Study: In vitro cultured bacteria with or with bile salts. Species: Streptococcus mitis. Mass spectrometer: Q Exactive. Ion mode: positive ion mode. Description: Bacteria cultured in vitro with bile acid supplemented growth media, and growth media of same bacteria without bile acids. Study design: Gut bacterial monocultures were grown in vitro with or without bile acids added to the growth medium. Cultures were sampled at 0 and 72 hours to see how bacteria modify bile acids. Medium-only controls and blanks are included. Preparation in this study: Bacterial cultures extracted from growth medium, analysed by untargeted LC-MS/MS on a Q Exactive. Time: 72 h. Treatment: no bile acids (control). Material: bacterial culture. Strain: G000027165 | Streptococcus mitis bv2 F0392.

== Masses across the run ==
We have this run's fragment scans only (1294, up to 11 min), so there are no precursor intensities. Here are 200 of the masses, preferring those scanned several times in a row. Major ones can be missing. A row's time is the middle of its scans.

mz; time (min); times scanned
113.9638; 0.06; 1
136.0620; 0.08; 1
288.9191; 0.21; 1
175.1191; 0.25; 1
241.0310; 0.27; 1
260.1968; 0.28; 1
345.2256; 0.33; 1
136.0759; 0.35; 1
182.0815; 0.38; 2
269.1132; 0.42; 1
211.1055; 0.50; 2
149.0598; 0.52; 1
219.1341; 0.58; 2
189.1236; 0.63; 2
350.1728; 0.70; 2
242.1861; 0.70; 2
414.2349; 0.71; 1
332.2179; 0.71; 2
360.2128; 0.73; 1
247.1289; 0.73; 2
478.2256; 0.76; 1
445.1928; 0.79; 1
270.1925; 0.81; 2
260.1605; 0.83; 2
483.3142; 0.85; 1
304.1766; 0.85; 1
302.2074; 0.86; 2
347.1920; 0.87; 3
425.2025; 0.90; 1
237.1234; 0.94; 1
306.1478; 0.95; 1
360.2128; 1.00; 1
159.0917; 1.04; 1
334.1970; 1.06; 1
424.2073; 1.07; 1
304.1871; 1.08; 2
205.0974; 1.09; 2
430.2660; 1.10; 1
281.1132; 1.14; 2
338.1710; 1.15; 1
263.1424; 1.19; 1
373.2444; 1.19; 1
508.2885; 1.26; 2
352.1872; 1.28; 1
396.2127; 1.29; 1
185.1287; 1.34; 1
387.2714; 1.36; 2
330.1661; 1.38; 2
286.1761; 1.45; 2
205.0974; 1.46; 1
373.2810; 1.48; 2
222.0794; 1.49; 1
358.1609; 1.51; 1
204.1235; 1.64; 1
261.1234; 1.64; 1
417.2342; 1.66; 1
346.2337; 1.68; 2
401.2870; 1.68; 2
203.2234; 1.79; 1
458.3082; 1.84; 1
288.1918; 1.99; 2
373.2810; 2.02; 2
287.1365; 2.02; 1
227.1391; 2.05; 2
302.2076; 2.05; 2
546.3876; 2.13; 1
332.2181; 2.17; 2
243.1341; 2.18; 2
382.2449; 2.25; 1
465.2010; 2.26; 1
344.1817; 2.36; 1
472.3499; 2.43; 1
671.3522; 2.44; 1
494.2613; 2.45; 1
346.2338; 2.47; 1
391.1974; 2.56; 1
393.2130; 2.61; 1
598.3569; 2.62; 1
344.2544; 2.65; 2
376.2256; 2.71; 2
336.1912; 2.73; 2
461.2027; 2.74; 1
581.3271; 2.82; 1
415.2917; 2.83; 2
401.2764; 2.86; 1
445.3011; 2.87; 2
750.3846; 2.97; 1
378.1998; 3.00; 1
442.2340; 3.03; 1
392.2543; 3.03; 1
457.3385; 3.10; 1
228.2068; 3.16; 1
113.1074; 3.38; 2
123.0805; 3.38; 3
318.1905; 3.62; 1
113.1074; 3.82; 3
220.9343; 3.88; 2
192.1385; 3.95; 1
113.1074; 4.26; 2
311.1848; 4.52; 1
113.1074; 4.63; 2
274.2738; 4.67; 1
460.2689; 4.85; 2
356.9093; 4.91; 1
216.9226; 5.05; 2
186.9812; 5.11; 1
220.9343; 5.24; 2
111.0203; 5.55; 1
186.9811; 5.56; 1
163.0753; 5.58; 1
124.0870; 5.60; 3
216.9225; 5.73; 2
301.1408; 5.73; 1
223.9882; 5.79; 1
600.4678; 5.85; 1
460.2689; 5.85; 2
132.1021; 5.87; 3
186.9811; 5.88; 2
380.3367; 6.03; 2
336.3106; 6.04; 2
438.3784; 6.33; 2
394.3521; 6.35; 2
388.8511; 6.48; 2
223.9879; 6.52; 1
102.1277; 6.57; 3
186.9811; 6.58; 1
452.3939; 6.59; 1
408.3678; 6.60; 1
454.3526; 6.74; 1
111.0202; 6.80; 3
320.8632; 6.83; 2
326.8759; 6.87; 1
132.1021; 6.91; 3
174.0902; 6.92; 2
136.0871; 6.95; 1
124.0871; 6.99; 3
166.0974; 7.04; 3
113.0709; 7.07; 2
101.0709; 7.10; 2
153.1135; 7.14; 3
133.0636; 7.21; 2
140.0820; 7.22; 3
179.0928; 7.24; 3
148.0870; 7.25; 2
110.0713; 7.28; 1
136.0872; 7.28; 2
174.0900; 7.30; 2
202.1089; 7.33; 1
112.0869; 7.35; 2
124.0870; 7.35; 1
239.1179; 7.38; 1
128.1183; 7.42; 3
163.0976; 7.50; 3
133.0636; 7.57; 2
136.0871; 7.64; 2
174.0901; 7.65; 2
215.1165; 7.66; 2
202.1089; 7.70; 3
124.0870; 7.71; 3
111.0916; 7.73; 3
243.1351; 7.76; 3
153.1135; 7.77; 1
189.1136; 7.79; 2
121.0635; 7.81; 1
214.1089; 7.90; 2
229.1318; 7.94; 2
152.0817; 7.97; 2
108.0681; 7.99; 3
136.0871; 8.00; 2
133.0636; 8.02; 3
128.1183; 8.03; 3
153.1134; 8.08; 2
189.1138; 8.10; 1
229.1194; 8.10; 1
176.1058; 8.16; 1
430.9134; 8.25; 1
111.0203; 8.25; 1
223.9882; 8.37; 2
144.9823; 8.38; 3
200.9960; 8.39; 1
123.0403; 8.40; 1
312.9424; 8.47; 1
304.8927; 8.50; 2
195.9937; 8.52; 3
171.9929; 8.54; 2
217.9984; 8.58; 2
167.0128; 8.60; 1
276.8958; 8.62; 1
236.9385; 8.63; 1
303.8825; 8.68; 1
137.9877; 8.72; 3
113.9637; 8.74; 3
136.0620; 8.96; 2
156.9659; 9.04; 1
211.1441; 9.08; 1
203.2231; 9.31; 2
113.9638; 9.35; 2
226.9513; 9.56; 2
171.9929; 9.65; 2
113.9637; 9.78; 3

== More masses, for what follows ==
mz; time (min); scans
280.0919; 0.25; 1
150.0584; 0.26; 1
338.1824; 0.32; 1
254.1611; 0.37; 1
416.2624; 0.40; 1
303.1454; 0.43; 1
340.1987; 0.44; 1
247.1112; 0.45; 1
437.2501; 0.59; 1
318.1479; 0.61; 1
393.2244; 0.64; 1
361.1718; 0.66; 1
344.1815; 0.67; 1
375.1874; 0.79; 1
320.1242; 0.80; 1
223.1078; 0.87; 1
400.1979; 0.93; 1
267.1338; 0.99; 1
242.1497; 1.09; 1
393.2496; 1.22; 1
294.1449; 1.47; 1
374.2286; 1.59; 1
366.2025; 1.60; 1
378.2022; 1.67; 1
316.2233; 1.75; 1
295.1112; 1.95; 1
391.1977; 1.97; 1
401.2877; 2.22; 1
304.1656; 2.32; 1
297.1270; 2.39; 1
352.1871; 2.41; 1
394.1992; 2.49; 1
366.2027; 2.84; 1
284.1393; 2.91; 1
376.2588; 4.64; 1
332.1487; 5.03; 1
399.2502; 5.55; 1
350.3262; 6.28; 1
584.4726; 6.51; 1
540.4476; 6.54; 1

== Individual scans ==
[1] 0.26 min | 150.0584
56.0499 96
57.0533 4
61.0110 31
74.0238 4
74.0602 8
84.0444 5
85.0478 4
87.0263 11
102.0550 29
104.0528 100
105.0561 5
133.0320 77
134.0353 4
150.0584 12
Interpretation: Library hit: Methionine; C5H11NO2S; [M+H]+; CSCCC(N)C(=O)O.
Peak formulas, by exact mass:
- 150.0584 = precursor
- 133.0320 = C5H9O2S+ (NH3 lost)
- 104.0528 = C4H10NS+ (CH2O2 lost)
- 102.0550 = C4H8NO2+ (CH4S lost)
- 87.0263 = C4H7S+ (CH5NO2 lost)
- 84.0444 = C4H6NO+
- 74.0602 = C3H8NO+ (C2H4OS lost)
- 74.0238 = C2H4NO2+ (C3H8S lost)
- 61.0110 = C2H5S+ (C3H7NO2 lost)
- 56.0499 = C3H6N+ (C2H6O2S lost)

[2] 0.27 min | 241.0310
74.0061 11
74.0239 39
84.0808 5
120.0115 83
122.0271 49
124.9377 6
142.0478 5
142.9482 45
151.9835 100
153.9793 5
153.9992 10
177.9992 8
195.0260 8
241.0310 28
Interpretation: Level 2: Cystine | C6H12N2O4S2 | [M+H]+ | NC(CSSCC(N)C(=O)O)C(=O)O.
Peak formulas, by exact mass:
- 241.0310 = precursor
- 195.0260 = C5H11N2O2S2+ (CH2O2 lost)
- 177.9992 = C5H8NO2S2+ (CH5NO2 lost)
- 153.9992 = C3H8NO2S2+ (C3H5NO2 lost)
- 151.9835 = C3H6NO2S2+ (C3H7NO2 lost)
- 122.0271 = C3H8NO2S+ (C3H5NO2S lost)
- 120.0115 = C3H6NO2S+ (C3H7NO2S lost)
- 74.0239 = C2H4NO2+ (C4H9NO2S2 lost)
- 74.0061 = C2H4NS+ (C4H9NO4S lost)

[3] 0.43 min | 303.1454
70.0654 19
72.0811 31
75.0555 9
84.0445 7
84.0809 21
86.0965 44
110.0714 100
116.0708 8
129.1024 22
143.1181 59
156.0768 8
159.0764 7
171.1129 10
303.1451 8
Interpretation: Tentatively Histidinyl-Phenylalanine, NC(Cc1cnc[nH]1)C(=O)NC(Cc1ccccc1)C(=O)O or a related isomer (C15H18N4O3, [M+H]+).
Peak formulas, by exact mass:
- 303.1451 = precursor
- 171.1129 = C8H15N2O2+ (C7H4N2O lost)
- 159.0764 = C6H11N2O3+ (C9H8N2 lost)
- 156.0768 = C6H10N3O2+ (C9H9NO lost)
- 143.1181 = C7H15N2O+ (C8H4N2O2 lost)
- 129.1024 = C6H13N2O+ (C9H6N2O2 lost)
- 116.0708 = C5H10NO2+ (C10H9N3O lost)
- 110.0714 = C5H8N3+ (C10H11NO3 lost)
- 86.0965 = C5H12N+
- 84.0809 = C5H10N+
- 84.0445 = C4H6NO+
- 75.0555 = C2H7N2O+
- 72.0811 = C4H10N+
- 70.0654 = C4H8N+
Possible structures for C15H18N4O3 [M+H]+ (probability):
- Histidinyl-Phenylalanine, NC(Cc1cnc[nH]1)C(=O)NC(Cc1ccccc1)C(=O)O 0.14
- Phe-his, NC(Cc1ccccc1)C(=O)NC(Cc1cnc[nH]1)C(=O)O 0.06
- something else 0.80

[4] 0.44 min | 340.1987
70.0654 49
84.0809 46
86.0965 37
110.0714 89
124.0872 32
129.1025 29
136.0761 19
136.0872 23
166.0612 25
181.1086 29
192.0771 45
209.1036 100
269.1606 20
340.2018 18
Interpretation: Tentatively CCC(C)C(NC(=O)C(Cc1cnc[nH]1)NC(=O)C(C)N)C(=O)O or a related isomer (C15H25N5O4, [M+H]+). Likely class: Polypeptides.
Peak formulas, by exact mass:
- 340.2018 = precursor
- 269.1606 = C12H21N4O3+ (C3H5NO lost)
- 209.1036 = C9H13N4O2+ (C6H13NO2 lost)
- 192.0771 = C9H10N3O2+ (C6H16N2O2 lost)
- 181.1086 = C8H13N4O+ (C7H13NO3 lost)
- 166.0612 = C7H8N3O2+ (C8H18N2O2 lost)
- 136.0872 = C7H10N3+
- 136.0761 = C8H10NO+
- 129.1025 = C6H13N2O+
- 124.0872 = C6H10N3+
- 110.0714 = C5H8N3+
- 86.0965 = C5H12N+
- 84.0809 = C5H10N+
- 70.0654 = C4H8N+
Possible structures for C15H25N5O4 [M+H]+ (probability):
- CCC(C)C(NC(=O)C(Cc1cnc[nH]1)NC(=O)C(C)N)C(=O)O 0.12
- something else 0.88

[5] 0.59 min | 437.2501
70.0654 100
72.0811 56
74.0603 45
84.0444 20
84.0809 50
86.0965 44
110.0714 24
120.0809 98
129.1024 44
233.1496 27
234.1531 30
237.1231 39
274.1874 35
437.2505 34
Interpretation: Tentatively Val-Arg-Tyr, CC(C)C(N)C(=O)NC(CCCN=C(N)N)C(=O)NC(Cc1ccc(O)cc1)C(=O)O or a related isomer (C20H32N6O5, [M+H]+).
Peak formulas, by exact mass:
- 437.2505 = precursor
- 274.1874 = C11H24N5O3+ (C9H9NO2 lost)
- 237.1231 = C12H17N2O3+
- 233.1496 = C10H21N2O4+
- 129.1024 = C6H13N2O+
- 120.0809 = C8H10N+
- 110.0714 = C5H8N3+
- 86.0965 = C5H12N+
- 84.0809 = C5H10N+
- 84.0444 = C4H6NO+
- 74.0603 = C3H8NO+
- 72.0811 = C4H10N+
- 70.0654 = C4H8N+
Possible structures for C20H32N6O5 [M+H]+ (probability):
- Val-Arg-Tyr, CC(C)C(N)C(=O)NC(CCCN=C(N)N)C(=O)NC(Cc1ccc(O)cc1)C(=O)O 0.38
- something else 0.62

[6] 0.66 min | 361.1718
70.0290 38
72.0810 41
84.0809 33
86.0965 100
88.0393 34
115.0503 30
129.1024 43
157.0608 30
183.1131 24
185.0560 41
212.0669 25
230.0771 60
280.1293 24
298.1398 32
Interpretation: Tentatively Leu-Asn-Asp, CC(C)CC(N)C(=O)NC(CC(N)=O)C(=O)NC(CC(=O)O)C(=O)O or a related isomer (C14H24N4O7, [M+H]+).
Peak formulas, by exact mass:
- 298.1398 = C13H20N3O5+ (CH5NO2 lost)
- 280.1293 = C13H18N3O4+
- 230.0771 = C8H12N3O5+ (C6H13NO2 lost)
- 212.0669 = C8H10N3O4+ (C6H15NO3 lost)
- 185.0560 = C7H9N2O4+ (C7H16N2O3 lost)
- 183.1131 = C9H15N2O2+ (C5H10N2O5 lost)
- 157.0608 = C6H9N2O3+
- 129.1024 = C6H13N2O+
- 115.0503 = C4H7N2O2+
- 88.0393 = C3H6NO2+
- 86.0965 = C5H12N+
- 84.0809 = C5H10N+
- 72.0810 = C4H10N+
- 70.0290 = C3H4NO+

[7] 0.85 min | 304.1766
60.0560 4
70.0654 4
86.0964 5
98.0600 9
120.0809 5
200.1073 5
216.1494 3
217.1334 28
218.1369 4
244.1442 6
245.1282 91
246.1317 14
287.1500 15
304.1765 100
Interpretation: [M+H]+ of C15H21N5O2; probably N=C(N)NCCCC1NC(=O)C(Cc2ccccc2)NC1=O or a near isomer.
Peak formulas, by exact mass:
- 304.1765 = precursor
- 287.1500 = C15H19N4O2+ (NH3 lost)
- 245.1282 = C14H17N2O2+ (CH5N3 lost)
- 244.1442 = C14H18N3O+ (CH4N2O lost)
- 217.1334 = C13H17N2O+ (C2H5N3O lost)
- 200.1073 = C13H14NO+ (C2H8N4O lost)
- 120.0809 = C8H10N+ (C7H12N4O2 lost)
- 98.0600 = C5H8NO+
- 86.0964 = C5H12N+
- 70.0654 = C4H8N+

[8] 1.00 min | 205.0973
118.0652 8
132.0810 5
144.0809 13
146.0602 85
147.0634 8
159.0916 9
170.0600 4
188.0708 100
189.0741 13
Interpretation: [M+H]+ of Tryptophan (C11H12N2O2); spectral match. NC(Cc1c[nH]c2ccccc12)C(=O)O Ambiguous: O=C(O)CNCc1c[nH]c2ccccc12 fits too.
Peak formulas, by exact mass:
- 188.0708 = C11H10NO2+ (NH3 lost)
- 170.0600 = C11H8NO+ (H2O + NH3 lost)
- 159.0916 = C10H11N2+ (CH2O2 lost)
- 146.0602 = C9H8NO+ (C2H5NO lost)
- 144.0809 = C10H10N+ (CH3NO2 lost)
- 132.0810 = C9H10N+ (C2H3NO2 lost)
- 118.0652 = C8H8N+ (C3H5NO2 lost)

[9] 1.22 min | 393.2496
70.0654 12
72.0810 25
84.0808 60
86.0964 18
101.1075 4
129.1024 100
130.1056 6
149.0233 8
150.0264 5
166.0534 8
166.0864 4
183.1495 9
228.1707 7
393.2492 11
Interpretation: Tentatively Val-Lys-Phe, CC(C)C(N)C(=O)NC(CCCCN)C(=O)NC(Cc1ccccc1)C(=O)O or a related isomer (C20H32N4O4, [M+H]+).
Peak formulas, by exact mass:
- 393.2492 = precursor
- 228.1707 = C11H22N3O2+ (C9H11NO2 lost)
- 183.1495 = C10H19N2O+
- 166.0864 = C9H12NO2+
- 149.0233 = C8H5O3+
- 129.1024 = C6H13N2O+
- 101.1075 = C5H13N2+
- 86.0964 = C5H12N+
- 84.0808 = C5H10N+
- 72.0810 = C4H10N+
- 70.0654 = C4H8N+
Possible structures for C20H32N4O4 [M+H]+ (probability):
- Val-Lys-Phe, CC(C)C(N)C(=O)NC(CCCCN)C(=O)NC(Cc1ccccc1)C(=O)O 0.43
- something else 0.57

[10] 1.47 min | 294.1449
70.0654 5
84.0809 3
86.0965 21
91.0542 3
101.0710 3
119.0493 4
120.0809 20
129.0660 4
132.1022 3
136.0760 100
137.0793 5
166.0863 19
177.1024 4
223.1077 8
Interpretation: Tentatively Ala-Gly-Phe, CC(N)C(=O)NCC(=O)NC(Cc1ccccc1)C(=O)O or a related isomer (C14H19N3O4, [M+H]+).
Peak formulas, by exact mass:
- 223.1077 = C11H15N2O3+ (C3H5NO lost)
- 166.0863 = C9H12NO2+ (C5H8N2O2 lost)
- 136.0760 = C8H10NO+ (C6H10N2O3 lost)
- 129.0660 = C5H9N2O2+ (C9H11NO2 lost)
- 120.0809 = C8H10N+ (C6H10N2O4 lost)
- 119.0493 = C8H7O+ (C6H13N3O3 lost)
- 86.0965 = C5H12N+
- 70.0654 = C4H8N+
Possible structures for C14H19N3O4 [M+H]+ (probability):
- Ala-Gly-Phe, CC(N)C(=O)NCC(=O)NC(Cc1ccccc1)C(=O)O 0.36
- something else 0.64

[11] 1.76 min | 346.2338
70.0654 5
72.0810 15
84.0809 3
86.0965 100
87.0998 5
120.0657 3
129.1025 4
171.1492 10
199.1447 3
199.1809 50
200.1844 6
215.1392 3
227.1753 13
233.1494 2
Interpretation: Tentatively Leu-Leu-Thr, CC(C)CC(N)C(=O)NC(CC(C)C)C(=O)NC(C(=O)O)C(C)O or a related isomer (C16H31N3O5, [M+H]+). Likely class: Polypeptides.
Peak formulas, by exact mass:
- 227.1753 = C12H23N2O2+ (C4H9NO3 lost)
- 199.1809 = C11H23N2O+ (C5H9NO4 lost)
- 171.1492 = C9H19N2O+ (C7H13NO4 lost)
- 86.0965 = C5H12N+
- 72.0810 = C4H10N+
- 70.0654 = C4H8N+

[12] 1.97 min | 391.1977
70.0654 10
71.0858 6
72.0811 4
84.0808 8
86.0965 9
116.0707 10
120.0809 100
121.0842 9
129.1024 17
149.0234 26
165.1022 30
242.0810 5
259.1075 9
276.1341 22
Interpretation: Tentatively Phe-Gln-Pro, NC(=O)CCC(NC(=O)C(N)Cc1ccccc1)C(=O)N1CCCC1C(=O)O or a related isomer (C19H26N4O5, [M+H]+). Likely class: Carboxylic acids and derivatives.
Peak formulas, by exact mass:
- 276.1341 = C14H18N3O3+ (C5H9NO2 lost)
- 259.1075 = C14H15N2O3+ (C5H12N2O2 lost)
- 242.0810 = C14H12NO3+ (C5H15N3O2 lost)
- 165.1022 = C9H13N2O+
- 149.0234 = C8H5O3+
- 129.1024 = C6H13N2O+
- 120.0809 = C8H10N+
- 116.0707 = C5H10NO2+
- 86.0965 = C5H12N+
- 84.0808 = C5H10N+
- 72.0811 = C4H10N+
- 71.0858 = C5H11+
- 70.0654 = C4H8N+

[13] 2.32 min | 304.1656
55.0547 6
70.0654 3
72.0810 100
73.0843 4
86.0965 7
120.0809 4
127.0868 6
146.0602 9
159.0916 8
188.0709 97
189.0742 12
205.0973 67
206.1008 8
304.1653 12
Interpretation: Neutral formula C16H21N3O3 ([M+H]+); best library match Val-trp, SMILES c12ccccc1[nH]cc2CC(NC(=O)C(N)C(C)C)C(=O)O.
Peak formulas, by exact mass:
- 304.1653 = precursor
- 205.0973 = C11H13N2O2+ (C5H9NO lost)
- 188.0709 = C11H10NO2+ (C5H12N2O lost)
- 159.0916 = C10H11N2+ tryptophan immonium
- 146.0602 = C9H8NO+ (C7H14N2O2 lost)
- 127.0868 = C6H11N2O+ (C10H11NO2 lost)
- 120.0809 = C8H10N+ (C8H12N2O3 lost)
- 86.0965 = C5H12N+
- 72.0810 = C4H10N+ valine immonium
- 70.0654 = C4H8N+
- 55.0547 = C4H7+

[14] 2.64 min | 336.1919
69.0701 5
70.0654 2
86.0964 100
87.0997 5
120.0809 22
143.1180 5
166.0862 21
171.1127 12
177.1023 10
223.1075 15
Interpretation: Tentatively Ile-Gly-Phe, CCC(C)C(N)C(=O)NCC(=O)NC(Cc1ccccc1)C(=O)O or a related isomer (C17H25N3O4, [M+H]+). Likely class: Polypeptides.
Peak formulas, by exact mass:
- 223.1075 = C11H15N2O3+ (C6H11NO lost)
- 177.1023 = C10H13N2O+ (C7H13NO3 lost)
- 171.1127 = C8H15N2O2+ (C9H11NO2 lost)
- 166.0862 = C9H12NO2+ (C8H14N2O2 lost)
- 143.1180 = C7H15N2O+ (C10H11NO3 lost)
- 120.0809 = C8H10N+
- 86.0964 = C5H12N+
- 69.0701 = C5H9+

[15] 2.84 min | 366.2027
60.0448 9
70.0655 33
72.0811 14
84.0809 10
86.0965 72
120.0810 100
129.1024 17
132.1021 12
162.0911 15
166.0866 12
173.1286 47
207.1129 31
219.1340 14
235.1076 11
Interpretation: Tentatively Leu-Ser-Phe, CC(C)CC(N)C(=O)NC(CO)C(=O)NC(Cc1ccccc1)C(=O)O or a related isomer (C18H27N3O5, [M+H]+). Likely class: Polypeptides.
Peak formulas, by exact mass:
- 235.1076 = C12H15N2O3+ (C6H13NO2 lost)
- 219.1340 = C9H19N2O4+ (C9H9NO lost)
- 207.1129 = C11H15N2O2+ (C7H13NO3 lost)
- 173.1286 = C8H17N2O2+ (C10H11NO3 lost)
- 166.0866 = C9H12NO2+
- 162.0911 = C10H12NO+
- 132.1021 = C6H14NO2+
- 129.1024 = C6H13N2O+
- 120.0810 = C8H10N+
- 86.0965 = C5H12N+
- 84.0809 = C5H10N+
- 72.0811 = C4H10N+
- 70.0655 = C4H8N+
- 60.0448 = C2H6NO+

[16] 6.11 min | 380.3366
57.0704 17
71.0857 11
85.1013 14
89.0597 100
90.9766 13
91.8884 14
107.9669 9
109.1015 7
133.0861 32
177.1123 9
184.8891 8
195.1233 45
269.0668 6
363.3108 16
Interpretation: [M+NH4]+ of C20H42O5; probably 3,6,9,12-Tetraoxatetracosan-1-ol, CCCCCCCCCCCCOCCOCCOCCOCCO or a near isomer.
Peak formulas, by exact mass:
- 363.3108 = C20H43O5+ (NH3 lost)
- 195.1233 = C8H19O5+ (C12H27N lost)
- 109.1015 = C8H13+
- 85.1013 = C6H13+
- 71.0857 = C5H11+
- 57.0704 = C4H9+

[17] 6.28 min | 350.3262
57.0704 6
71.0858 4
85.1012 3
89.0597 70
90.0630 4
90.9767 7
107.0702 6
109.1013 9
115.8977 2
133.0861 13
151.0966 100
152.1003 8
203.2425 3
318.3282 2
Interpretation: Tentatively 2-[2-(2-tridecoxyethoxy)ethoxy]ethanol, CCCCCCCCCCCCCOCCOCCOCCO or a related isomer (C19H40O4, [M+NH4]+).
Peak formulas, by exact mass:
- 151.0966 = C6H15O4+ (C13H29N lost)
- 109.1013 = C8H13+
- 107.0702 = C4H11O3+
- 57.0704 = C4H9+

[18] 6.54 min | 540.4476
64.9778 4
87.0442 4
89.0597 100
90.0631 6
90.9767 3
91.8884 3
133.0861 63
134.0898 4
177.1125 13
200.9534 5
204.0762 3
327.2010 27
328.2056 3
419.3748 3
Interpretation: Tentatively CCCCCCCCCCCCCCOCCOCCOCCOCCOCCOCCOCCO or a related isomer (C28H58O8, [M+NH4]+).
Peak formulas, by exact mass:
- 327.2010 = C14H31O8+
- 87.0442 = C4H7O2+

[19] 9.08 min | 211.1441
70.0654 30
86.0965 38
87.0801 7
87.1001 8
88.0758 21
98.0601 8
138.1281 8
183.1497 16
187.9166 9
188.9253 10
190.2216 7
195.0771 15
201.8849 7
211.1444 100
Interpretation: Tentatively Cyclo(proline-leucine), CC(C)CC1NC(=O)C2CCCN2C1=O or a related isomer (C11H18N2O2, [M+H]+).
Peak formulas, by exact mass:
- 211.1444 = precursor
- 183.1497 = C10H19N2O+ (CO lost)
- 138.1281 = C9H16N+ (C2H3NO2 lost)
- 98.0601 = C5H8NO+ (C6H11NO lost)
- 88.0758 = C4H10NO+ (C7H9NO lost)
- 87.0801 = C5H11O+ (C6H8N2O lost)
- 86.0965 = C5H12N+ (C6H7NO2 lost)
- 70.0654 = C4H8N+ (C7H11NO2 lost)

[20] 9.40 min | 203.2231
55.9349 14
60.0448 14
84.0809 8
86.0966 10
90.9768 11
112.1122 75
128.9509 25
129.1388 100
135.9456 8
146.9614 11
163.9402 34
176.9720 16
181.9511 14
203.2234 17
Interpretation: [M+H]+ of C10H26N4, probably Spermine, NCCCNCCCCNCCCN. Much of the strong signal is not assigned to this ion.

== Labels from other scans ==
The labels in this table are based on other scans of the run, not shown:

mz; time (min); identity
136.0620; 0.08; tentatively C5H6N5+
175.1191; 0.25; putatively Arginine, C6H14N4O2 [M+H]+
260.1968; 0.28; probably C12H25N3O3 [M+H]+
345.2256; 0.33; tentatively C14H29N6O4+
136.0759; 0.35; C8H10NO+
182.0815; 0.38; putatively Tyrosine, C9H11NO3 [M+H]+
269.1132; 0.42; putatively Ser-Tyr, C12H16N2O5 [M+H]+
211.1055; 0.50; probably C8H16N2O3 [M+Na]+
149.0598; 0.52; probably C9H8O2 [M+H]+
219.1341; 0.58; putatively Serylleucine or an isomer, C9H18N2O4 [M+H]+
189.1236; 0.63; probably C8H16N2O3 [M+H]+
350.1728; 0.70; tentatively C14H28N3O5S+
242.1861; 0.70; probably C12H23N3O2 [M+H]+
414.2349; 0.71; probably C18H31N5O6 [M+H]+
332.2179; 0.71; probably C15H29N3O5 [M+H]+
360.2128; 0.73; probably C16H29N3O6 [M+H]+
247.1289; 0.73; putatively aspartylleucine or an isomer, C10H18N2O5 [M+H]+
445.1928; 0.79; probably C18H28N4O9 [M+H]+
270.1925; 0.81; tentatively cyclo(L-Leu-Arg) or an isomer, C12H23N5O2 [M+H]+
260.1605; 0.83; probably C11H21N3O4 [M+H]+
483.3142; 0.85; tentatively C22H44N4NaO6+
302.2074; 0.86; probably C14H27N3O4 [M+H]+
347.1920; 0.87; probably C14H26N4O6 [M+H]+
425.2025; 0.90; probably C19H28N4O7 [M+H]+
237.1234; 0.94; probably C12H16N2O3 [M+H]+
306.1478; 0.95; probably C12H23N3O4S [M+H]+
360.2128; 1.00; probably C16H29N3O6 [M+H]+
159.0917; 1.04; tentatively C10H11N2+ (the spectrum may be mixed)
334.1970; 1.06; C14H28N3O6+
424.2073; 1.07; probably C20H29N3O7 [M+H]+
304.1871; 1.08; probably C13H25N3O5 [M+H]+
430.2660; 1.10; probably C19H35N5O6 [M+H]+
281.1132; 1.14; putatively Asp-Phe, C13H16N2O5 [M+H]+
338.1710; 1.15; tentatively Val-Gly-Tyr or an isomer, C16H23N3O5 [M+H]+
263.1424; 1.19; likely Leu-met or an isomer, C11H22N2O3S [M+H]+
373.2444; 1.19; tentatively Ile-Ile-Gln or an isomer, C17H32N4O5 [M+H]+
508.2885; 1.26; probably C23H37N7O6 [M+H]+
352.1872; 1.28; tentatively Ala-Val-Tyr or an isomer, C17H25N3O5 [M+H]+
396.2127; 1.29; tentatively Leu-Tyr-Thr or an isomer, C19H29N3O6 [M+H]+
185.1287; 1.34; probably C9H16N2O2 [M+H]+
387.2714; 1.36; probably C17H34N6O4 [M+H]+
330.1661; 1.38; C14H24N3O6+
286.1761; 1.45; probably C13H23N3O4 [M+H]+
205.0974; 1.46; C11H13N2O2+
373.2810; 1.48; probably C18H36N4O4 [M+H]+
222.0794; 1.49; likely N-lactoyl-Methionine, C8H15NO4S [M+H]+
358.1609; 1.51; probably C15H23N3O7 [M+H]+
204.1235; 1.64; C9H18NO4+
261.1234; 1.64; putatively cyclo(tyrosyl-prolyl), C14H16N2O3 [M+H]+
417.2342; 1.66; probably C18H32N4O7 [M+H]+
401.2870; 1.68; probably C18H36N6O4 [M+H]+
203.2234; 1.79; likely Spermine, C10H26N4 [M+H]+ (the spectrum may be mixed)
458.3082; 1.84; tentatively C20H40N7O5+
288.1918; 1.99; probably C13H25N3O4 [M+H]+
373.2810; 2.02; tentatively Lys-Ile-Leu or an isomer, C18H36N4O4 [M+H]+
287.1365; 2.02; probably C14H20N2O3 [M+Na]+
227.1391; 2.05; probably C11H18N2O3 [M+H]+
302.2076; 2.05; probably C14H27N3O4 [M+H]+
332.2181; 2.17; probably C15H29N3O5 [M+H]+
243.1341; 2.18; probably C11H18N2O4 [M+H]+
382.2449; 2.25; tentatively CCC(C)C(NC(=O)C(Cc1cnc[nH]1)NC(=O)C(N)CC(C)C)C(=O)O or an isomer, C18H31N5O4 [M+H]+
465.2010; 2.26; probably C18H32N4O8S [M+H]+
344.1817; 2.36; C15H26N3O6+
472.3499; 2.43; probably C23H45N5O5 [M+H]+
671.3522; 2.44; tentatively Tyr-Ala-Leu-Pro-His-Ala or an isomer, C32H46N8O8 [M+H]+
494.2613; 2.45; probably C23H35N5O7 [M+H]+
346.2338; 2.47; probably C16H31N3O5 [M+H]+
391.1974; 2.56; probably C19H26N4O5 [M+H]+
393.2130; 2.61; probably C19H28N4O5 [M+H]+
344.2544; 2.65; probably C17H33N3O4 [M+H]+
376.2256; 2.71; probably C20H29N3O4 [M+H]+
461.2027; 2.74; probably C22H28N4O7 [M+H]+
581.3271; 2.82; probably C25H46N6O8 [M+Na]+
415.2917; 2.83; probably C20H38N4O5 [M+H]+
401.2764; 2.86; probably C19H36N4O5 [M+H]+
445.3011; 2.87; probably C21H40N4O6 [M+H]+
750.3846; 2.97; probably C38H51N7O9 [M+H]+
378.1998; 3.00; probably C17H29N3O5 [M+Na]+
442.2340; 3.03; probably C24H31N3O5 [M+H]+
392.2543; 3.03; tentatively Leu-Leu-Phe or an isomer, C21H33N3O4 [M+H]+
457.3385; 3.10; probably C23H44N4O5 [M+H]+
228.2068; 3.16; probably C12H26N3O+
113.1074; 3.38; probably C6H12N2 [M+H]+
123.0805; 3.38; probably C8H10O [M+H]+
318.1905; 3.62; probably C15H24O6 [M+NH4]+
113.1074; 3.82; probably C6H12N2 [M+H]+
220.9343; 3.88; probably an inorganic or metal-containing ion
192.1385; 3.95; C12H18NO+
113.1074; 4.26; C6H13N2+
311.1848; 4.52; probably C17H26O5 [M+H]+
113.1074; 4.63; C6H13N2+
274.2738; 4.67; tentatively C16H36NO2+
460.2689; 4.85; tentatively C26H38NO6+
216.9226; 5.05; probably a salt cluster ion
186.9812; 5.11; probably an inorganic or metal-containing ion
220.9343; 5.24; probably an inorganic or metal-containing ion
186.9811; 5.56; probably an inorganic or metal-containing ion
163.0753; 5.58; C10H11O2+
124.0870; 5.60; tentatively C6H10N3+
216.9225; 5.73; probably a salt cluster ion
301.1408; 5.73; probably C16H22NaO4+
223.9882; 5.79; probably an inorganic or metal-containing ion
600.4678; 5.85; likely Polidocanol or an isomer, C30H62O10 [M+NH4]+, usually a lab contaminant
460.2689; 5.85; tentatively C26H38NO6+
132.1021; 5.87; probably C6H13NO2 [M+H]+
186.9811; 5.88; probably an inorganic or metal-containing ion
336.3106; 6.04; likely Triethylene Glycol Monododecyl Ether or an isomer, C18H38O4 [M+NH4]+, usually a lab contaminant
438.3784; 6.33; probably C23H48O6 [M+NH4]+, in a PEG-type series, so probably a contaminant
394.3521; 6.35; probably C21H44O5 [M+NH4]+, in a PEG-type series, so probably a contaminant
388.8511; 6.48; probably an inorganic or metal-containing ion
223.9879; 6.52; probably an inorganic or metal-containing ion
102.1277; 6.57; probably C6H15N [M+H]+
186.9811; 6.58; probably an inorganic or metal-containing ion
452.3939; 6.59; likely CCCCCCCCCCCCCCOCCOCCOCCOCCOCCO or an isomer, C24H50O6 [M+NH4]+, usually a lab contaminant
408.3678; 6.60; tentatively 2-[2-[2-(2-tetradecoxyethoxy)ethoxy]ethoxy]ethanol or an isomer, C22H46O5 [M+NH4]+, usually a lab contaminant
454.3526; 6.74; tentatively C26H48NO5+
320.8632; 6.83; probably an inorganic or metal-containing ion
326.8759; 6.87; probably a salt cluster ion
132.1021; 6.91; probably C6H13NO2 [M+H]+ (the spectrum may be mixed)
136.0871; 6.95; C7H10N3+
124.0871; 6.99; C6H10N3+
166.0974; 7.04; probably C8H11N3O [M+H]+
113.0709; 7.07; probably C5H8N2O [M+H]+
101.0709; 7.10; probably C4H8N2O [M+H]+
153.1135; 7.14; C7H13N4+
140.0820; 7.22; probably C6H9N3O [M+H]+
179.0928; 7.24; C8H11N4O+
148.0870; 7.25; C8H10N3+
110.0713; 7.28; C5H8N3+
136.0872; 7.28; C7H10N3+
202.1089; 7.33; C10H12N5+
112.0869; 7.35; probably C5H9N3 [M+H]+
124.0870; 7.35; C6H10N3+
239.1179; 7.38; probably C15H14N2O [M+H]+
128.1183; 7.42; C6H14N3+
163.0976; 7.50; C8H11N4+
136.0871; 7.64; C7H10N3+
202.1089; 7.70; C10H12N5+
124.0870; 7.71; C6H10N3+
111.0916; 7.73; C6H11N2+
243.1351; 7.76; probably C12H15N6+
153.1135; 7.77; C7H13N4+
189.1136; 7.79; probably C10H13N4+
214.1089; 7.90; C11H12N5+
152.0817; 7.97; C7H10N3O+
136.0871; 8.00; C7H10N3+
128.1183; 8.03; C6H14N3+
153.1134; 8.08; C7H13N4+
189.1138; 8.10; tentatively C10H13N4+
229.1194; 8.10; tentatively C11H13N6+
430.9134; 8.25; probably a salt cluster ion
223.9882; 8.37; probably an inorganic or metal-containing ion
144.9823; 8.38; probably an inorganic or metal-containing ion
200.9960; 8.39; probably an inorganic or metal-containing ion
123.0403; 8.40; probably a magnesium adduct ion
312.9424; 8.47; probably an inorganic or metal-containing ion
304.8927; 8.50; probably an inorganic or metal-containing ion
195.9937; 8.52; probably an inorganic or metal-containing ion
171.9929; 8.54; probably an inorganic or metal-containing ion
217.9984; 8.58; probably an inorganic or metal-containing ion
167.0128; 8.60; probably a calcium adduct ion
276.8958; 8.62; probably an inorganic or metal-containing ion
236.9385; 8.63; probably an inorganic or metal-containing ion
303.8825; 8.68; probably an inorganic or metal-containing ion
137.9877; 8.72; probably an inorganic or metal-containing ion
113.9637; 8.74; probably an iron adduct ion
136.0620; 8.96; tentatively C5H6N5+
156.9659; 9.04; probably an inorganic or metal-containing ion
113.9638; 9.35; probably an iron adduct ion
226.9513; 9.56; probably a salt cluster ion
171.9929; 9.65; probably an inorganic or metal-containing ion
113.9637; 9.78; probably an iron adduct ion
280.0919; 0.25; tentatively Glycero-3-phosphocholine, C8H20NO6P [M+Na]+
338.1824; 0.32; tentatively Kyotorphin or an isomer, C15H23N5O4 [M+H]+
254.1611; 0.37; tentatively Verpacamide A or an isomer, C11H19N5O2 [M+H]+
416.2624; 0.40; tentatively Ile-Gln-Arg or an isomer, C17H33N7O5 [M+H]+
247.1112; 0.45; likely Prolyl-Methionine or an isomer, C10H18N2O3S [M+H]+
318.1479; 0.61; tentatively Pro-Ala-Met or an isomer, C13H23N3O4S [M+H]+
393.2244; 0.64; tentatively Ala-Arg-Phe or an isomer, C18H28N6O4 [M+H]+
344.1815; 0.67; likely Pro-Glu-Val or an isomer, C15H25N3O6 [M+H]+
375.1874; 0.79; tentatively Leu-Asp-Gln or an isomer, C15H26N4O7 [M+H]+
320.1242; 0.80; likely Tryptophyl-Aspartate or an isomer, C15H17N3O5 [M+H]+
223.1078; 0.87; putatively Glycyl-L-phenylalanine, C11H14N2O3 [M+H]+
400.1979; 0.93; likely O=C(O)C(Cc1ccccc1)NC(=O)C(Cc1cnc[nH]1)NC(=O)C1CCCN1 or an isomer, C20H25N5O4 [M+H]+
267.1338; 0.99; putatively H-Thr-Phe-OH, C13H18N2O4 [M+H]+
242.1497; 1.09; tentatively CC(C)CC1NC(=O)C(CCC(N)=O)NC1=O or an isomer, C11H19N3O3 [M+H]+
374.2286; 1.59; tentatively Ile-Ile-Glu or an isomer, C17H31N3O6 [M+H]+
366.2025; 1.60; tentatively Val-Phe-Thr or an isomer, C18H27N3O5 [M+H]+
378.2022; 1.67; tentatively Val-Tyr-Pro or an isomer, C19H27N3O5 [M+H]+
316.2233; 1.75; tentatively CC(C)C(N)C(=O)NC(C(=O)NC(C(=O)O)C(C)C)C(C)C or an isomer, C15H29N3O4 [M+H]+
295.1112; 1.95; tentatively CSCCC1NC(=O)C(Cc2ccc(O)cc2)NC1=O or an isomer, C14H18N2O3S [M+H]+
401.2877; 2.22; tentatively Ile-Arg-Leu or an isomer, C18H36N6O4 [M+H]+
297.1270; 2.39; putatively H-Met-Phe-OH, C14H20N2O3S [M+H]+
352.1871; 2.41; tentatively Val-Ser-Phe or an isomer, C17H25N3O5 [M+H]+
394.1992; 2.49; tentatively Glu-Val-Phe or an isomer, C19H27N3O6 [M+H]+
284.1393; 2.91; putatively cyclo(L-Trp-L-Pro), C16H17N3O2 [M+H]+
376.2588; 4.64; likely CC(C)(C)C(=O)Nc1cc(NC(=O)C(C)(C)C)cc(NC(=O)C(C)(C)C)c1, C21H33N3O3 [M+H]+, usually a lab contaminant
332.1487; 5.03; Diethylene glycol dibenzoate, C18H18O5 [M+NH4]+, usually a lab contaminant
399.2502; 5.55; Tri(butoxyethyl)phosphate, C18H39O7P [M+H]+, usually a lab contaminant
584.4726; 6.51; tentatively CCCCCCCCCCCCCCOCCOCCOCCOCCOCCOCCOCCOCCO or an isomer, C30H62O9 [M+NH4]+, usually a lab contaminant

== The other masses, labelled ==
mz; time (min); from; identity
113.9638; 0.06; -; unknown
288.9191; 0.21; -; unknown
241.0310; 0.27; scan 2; putatively Cystine, C6H12N2O4S2 [M+H]+
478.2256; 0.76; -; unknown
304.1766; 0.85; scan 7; likely N=C(N)NCCCC1NC(=O)C(Cc2ccccc2)NC1=O or an isomer, C15H21N5O2 [M+H]+
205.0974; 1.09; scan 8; putatively Tryptophan or an isomer, C11H12N2O2 [M+H]+
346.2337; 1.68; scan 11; tentatively Leu-Leu-Thr or an isomer, C16H31N3O5 [M+H]+
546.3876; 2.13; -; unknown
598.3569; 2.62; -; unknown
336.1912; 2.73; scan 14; tentatively Ile-Gly-Phe or an isomer, C17H25N3O4 [M+H]+
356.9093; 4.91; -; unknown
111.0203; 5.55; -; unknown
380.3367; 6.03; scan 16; likely 3,6,9,12-Tetraoxatetracosan-1-ol or an isomer, C20H42O5 [M+NH4]+, usually a lab contaminant
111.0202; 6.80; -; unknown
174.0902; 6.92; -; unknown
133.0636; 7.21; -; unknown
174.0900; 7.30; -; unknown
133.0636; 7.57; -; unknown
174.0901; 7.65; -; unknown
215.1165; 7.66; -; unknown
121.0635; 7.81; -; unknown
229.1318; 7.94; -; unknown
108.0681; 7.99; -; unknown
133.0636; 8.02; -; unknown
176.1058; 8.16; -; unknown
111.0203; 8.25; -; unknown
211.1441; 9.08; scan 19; tentatively Cyclo(proline-leucine) or an isomer, C11H18N2O2 [M+H]+
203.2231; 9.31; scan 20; likely Spermine, C10H26N4 [M+H]+ (the spectrum may be mixed)
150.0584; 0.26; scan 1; putatively Methionine, C5H11NO2S [M+H]+
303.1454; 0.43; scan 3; tentatively Histidinyl-Phenylalanine or an isomer, C15H18N4O3 [M+H]+
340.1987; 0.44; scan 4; tentatively CCC(C)C(NC(=O)C(Cc1cnc[nH]1)NC(=O)C(C)N)C(=O)O or an isomer, C15H25N5O4 [M+H]+
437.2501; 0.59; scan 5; tentatively Val-Arg-Tyr or an isomer, C20H32N6O5 [M+H]+
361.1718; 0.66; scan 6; tentatively Leu-Asn-Asp or an isomer, C14H24N4O7 [M+H]+
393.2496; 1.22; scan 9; tentatively Val-Lys-Phe or an isomer, C20H32N4O4 [M+H]+
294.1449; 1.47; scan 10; tentatively Ala-Gly-Phe or an isomer, C14H19N3O4 [M+H]+
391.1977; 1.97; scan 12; tentatively Phe-Gln-Pro or an isomer, C19H26N4O5 [M+H]+
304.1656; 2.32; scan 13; putatively Val-trp, C16H21N3O3 [M+H]+
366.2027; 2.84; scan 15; tentatively Leu-Ser-Phe or an isomer, C18H27N3O5 [M+H]+
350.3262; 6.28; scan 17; tentatively 2-[2-(2-tridecoxyethoxy)ethoxy]ethanol or an isomer, C19H40O4 [M+NH4]+, usually a lab contaminant
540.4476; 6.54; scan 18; tentatively CCCCCCCCCCCCCCOCCOCCOCCOCCOCCOCCOCCO or an isomer, C28H58O8 [M+NH4]+, usually a lab contaminant

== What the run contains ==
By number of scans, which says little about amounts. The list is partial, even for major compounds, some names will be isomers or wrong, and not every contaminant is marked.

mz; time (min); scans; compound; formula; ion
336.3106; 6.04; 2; likely Triethylene Glycol Monododecyl Ether or an isomer, usually a lab contaminant; C18H38O4; [M+NH4]+
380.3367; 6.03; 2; likely 3,6,9,12-Tetraoxatetracosan-1-ol or an isomer, usually a lab contaminant; C20H42O5; [M+NH4]+
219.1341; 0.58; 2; putatively Serylleucine or an isomer; C9H18N2O4; [M+H]+
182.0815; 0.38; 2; putatively Tyrosine; C9H11NO3; [M+H]+
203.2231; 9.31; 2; likely Spermine (the spectrum may be mixed); C10H26N4; [M+H]+
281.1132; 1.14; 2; putatively Asp-Phe; C13H16N2O5; [M+H]+
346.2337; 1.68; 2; tentatively Leu-Leu-Thr or an isomer; C16H31N3O5; [M+H]+
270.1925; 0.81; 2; tentatively cyclo(L-Leu-Arg) or an isomer; C12H23N5O2; [M+H]+
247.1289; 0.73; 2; putatively aspartylleucine or an isomer; C10H18N2O5; [M+H]+
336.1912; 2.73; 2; tentatively Ile-Gly-Phe or an isomer; C17H25N3O4; [M+H]+
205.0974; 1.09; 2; putatively Tryptophan or an isomer; C11H12N2O2; [M+H]+
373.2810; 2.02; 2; tentatively Lys-Ile-Leu or an isomer; C18H36N4O4; [M+H]+
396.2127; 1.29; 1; tentatively Leu-Tyr-Thr or an isomer; C19H29N3O6; [M+H]+
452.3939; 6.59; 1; likely CCCCCCCCCCCCCCOCCOCCOCCOCCOCCO or an isomer, usually a lab contaminant; C24H50O6; [M+NH4]+
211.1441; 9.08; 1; tentatively Cyclo(proline-leucine) or an isomer; C11H18N2O2; [M+H]+
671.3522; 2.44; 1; tentatively Tyr-Ala-Leu-Pro-His-Ala or an isomer; C32H46N8O8; [M+H]+
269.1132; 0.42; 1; putatively Ser-Tyr; C12H16N2O5; [M+H]+
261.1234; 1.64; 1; putatively cyclo(tyrosyl-prolyl); C14H16N2O3; [M+H]+
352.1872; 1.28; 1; tentatively Ala-Val-Tyr or an isomer; C17H25N3O5; [M+H]+
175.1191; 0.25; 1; putatively Arginine; C6H14N4O2; [M+H]+
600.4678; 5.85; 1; likely Polidocanol or an isomer, usually a lab contaminant; C30H62O10; [M+NH4]+
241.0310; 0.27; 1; putatively Cystine; C6H12N2O4S2; [M+H]+
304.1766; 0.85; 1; likely N=C(N)NCCCC1NC(=O)C(Cc2ccccc2)NC1=O or an isomer; C15H21N5O2; [M+H]+
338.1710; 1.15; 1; tentatively Val-Gly-Tyr or an isomer; C16H23N3O5; [M+H]+
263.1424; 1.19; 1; likely Leu-met or an isomer; C11H22N2O3S; [M+H]+
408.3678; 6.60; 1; tentatively 2-[2-[2-(2-tetradecoxyethoxy)ethoxy]ethoxy]ethanol or an isomer, usually a lab contaminant; C22H46O5; [M+NH4]+
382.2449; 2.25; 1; tentatively CCC(C)C(NC(=O)C(Cc1cnc[nH]1)NC(=O)C(N)CC(C)C)C(=O)O or an isomer; C18H31N5O4; [M+H]+
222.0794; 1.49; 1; likely N-lactoyl-Methionine; C8H15NO4S; [M+H]+
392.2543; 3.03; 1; tentatively Leu-Leu-Phe or an isomer; C21H33N3O4; [M+H]+
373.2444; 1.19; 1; tentatively Ile-Ile-Gln or an isomer; C17H32N4O5; [M+H]+
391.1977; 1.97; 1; tentatively Phe-Gln-Pro or an isomer; C19H26N4O5; [M+H]+
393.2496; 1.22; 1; tentatively Val-Lys-Phe or an isomer; C20H32N4O4; [M+H]+
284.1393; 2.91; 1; putatively cyclo(L-Trp-L-Pro); C16H17N3O2; [M+H]+
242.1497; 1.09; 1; tentatively CC(C)CC1NC(=O)C(CCC(N)=O)NC1=O or an isomer; C11H19N3O3; [M+H]+
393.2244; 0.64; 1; tentatively Ala-Arg-Phe or an isomer; C18H28N6O4; [M+H]+
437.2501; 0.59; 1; tentatively Val-Arg-Tyr or an isomer; C20H32N6O5; [M+H]+
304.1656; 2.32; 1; putatively Val-trp; C16H21N3O3; [M+H]+
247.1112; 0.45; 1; likely Prolyl-Methionine or an isomer; C10H18N2O3S; [M+H]+
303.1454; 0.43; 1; tentatively Histidinyl-Phenylalanine or an isomer; C15H18N4O3; [M+H]+
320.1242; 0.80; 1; likely Tryptophyl-Aspartate or an isomer; C15H17N3O5; [M+H]+
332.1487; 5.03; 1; Diethylene glycol dibenzoate, usually a lab contaminant; C18H18O5; [M+NH4]+
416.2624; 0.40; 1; tentatively Ile-Gln-Arg or an isomer; C17H33N7O5; [M+H]+
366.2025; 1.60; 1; tentatively Val-Phe-Thr or an isomer; C18H27N3O5; [M+H]+
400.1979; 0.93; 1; likely O=C(O)C(Cc1ccccc1)NC(=O)C(Cc1cnc[nH]1)NC(=O)C1CCCN1 or an isomer; C20H25N5O4; [M+H]+
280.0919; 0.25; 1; tentatively Glycero-3-phosphocholine; C8H20NO6P; [M+Na]+
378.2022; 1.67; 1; tentatively Val-Tyr-Pro or an isomer; C19H27N3O5; [M+H]+
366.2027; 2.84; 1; tentatively Leu-Ser-Phe or an isomer; C18H27N3O5; [M+H]+
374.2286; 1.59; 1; tentatively Ile-Ile-Glu or an isomer; C17H31N3O6; [M+H]+
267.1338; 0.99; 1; putatively H-Thr-Phe-OH; C13H18N2O4; [M+H]+
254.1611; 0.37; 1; tentatively Verpacamide A or an isomer; C11H19N5O2; [M+H]+
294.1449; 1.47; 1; tentatively Ala-Gly-Phe or an isomer; C14H19N3O4; [M+H]+
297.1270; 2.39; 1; putatively H-Met-Phe-OH; C14H20N2O3S; [M+H]+
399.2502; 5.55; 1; Tri(butoxyethyl)phosphate, usually a lab contaminant; C18H39O7P; [M+H]+
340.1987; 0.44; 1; tentatively CCC(C)C(NC(=O)C(Cc1cnc[nH]1)NC(=O)C(C)N)C(=O)O or an isomer; C15H25N5O4; [M+H]+
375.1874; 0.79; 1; tentatively Leu-Asp-Gln or an isomer; C15H26N4O7; [M+H]+
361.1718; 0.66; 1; tentatively Leu-Asn-Asp or an isomer; C14H24N4O7; [M+H]+
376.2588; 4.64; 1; likely CC(C)(C)C(=O)Nc1cc(NC(=O)C(C)(C)C)cc(NC(=O)C(C)(C)C)c1, usually a lab contaminant; C21H33N3O3; [M+H]+
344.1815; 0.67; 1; likely Pro-Glu-Val or an isomer; C15H25N3O6; [M+H]+
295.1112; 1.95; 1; tentatively CSCCC1NC(=O)C(Cc2ccc(O)cc2)NC1=O or an isomer; C14H18N2O3S; [M+H]+
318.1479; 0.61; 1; tentatively Pro-Ala-Met or an isomer; C13H23N3O4S; [M+H]+
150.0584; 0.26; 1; putatively Methionine; C5H11NO2S; [M+H]+
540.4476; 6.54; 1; tentatively CCCCCCCCCCCCCCOCCOCCOCCOCCOCCOCCOCCO or an isomer, usually a lab contaminant; C28H58O8; [M+NH4]+
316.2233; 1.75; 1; tentatively CC(C)C(N)C(=O)NC(C(=O)NC(C(=O)O)C(C)C)C(C)C or an isomer; C15H29N3O4; [M+H]+
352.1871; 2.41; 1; tentatively Val-Ser-Phe or an isomer; C17H25N3O5; [M+H]+
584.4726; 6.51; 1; tentatively CCCCCCCCCCCCCCOCCOCCOCCOCCOCCOCCOCCOCCO or an isomer, usually a lab contaminant; C30H62O9; [M+NH4]+
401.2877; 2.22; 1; tentatively Ile-Arg-Leu or an isomer; C18H36N6O4; [M+H]+
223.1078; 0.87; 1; putatively Glycyl-L-phenylalanine; C11H14N2O3; [M+H]+
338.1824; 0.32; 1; tentatively Kyotorphin or an isomer; C15H23N5O4; [M+H]+
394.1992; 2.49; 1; tentatively Glu-Val-Phe or an isomer; C19H27N3O6; [M+H]+
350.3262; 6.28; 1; tentatively 2-[2-(2-tridecoxyethoxy)ethoxy]ethanol or an isomer, usually a lab contaminant; C19H40O4; [M+NH4]+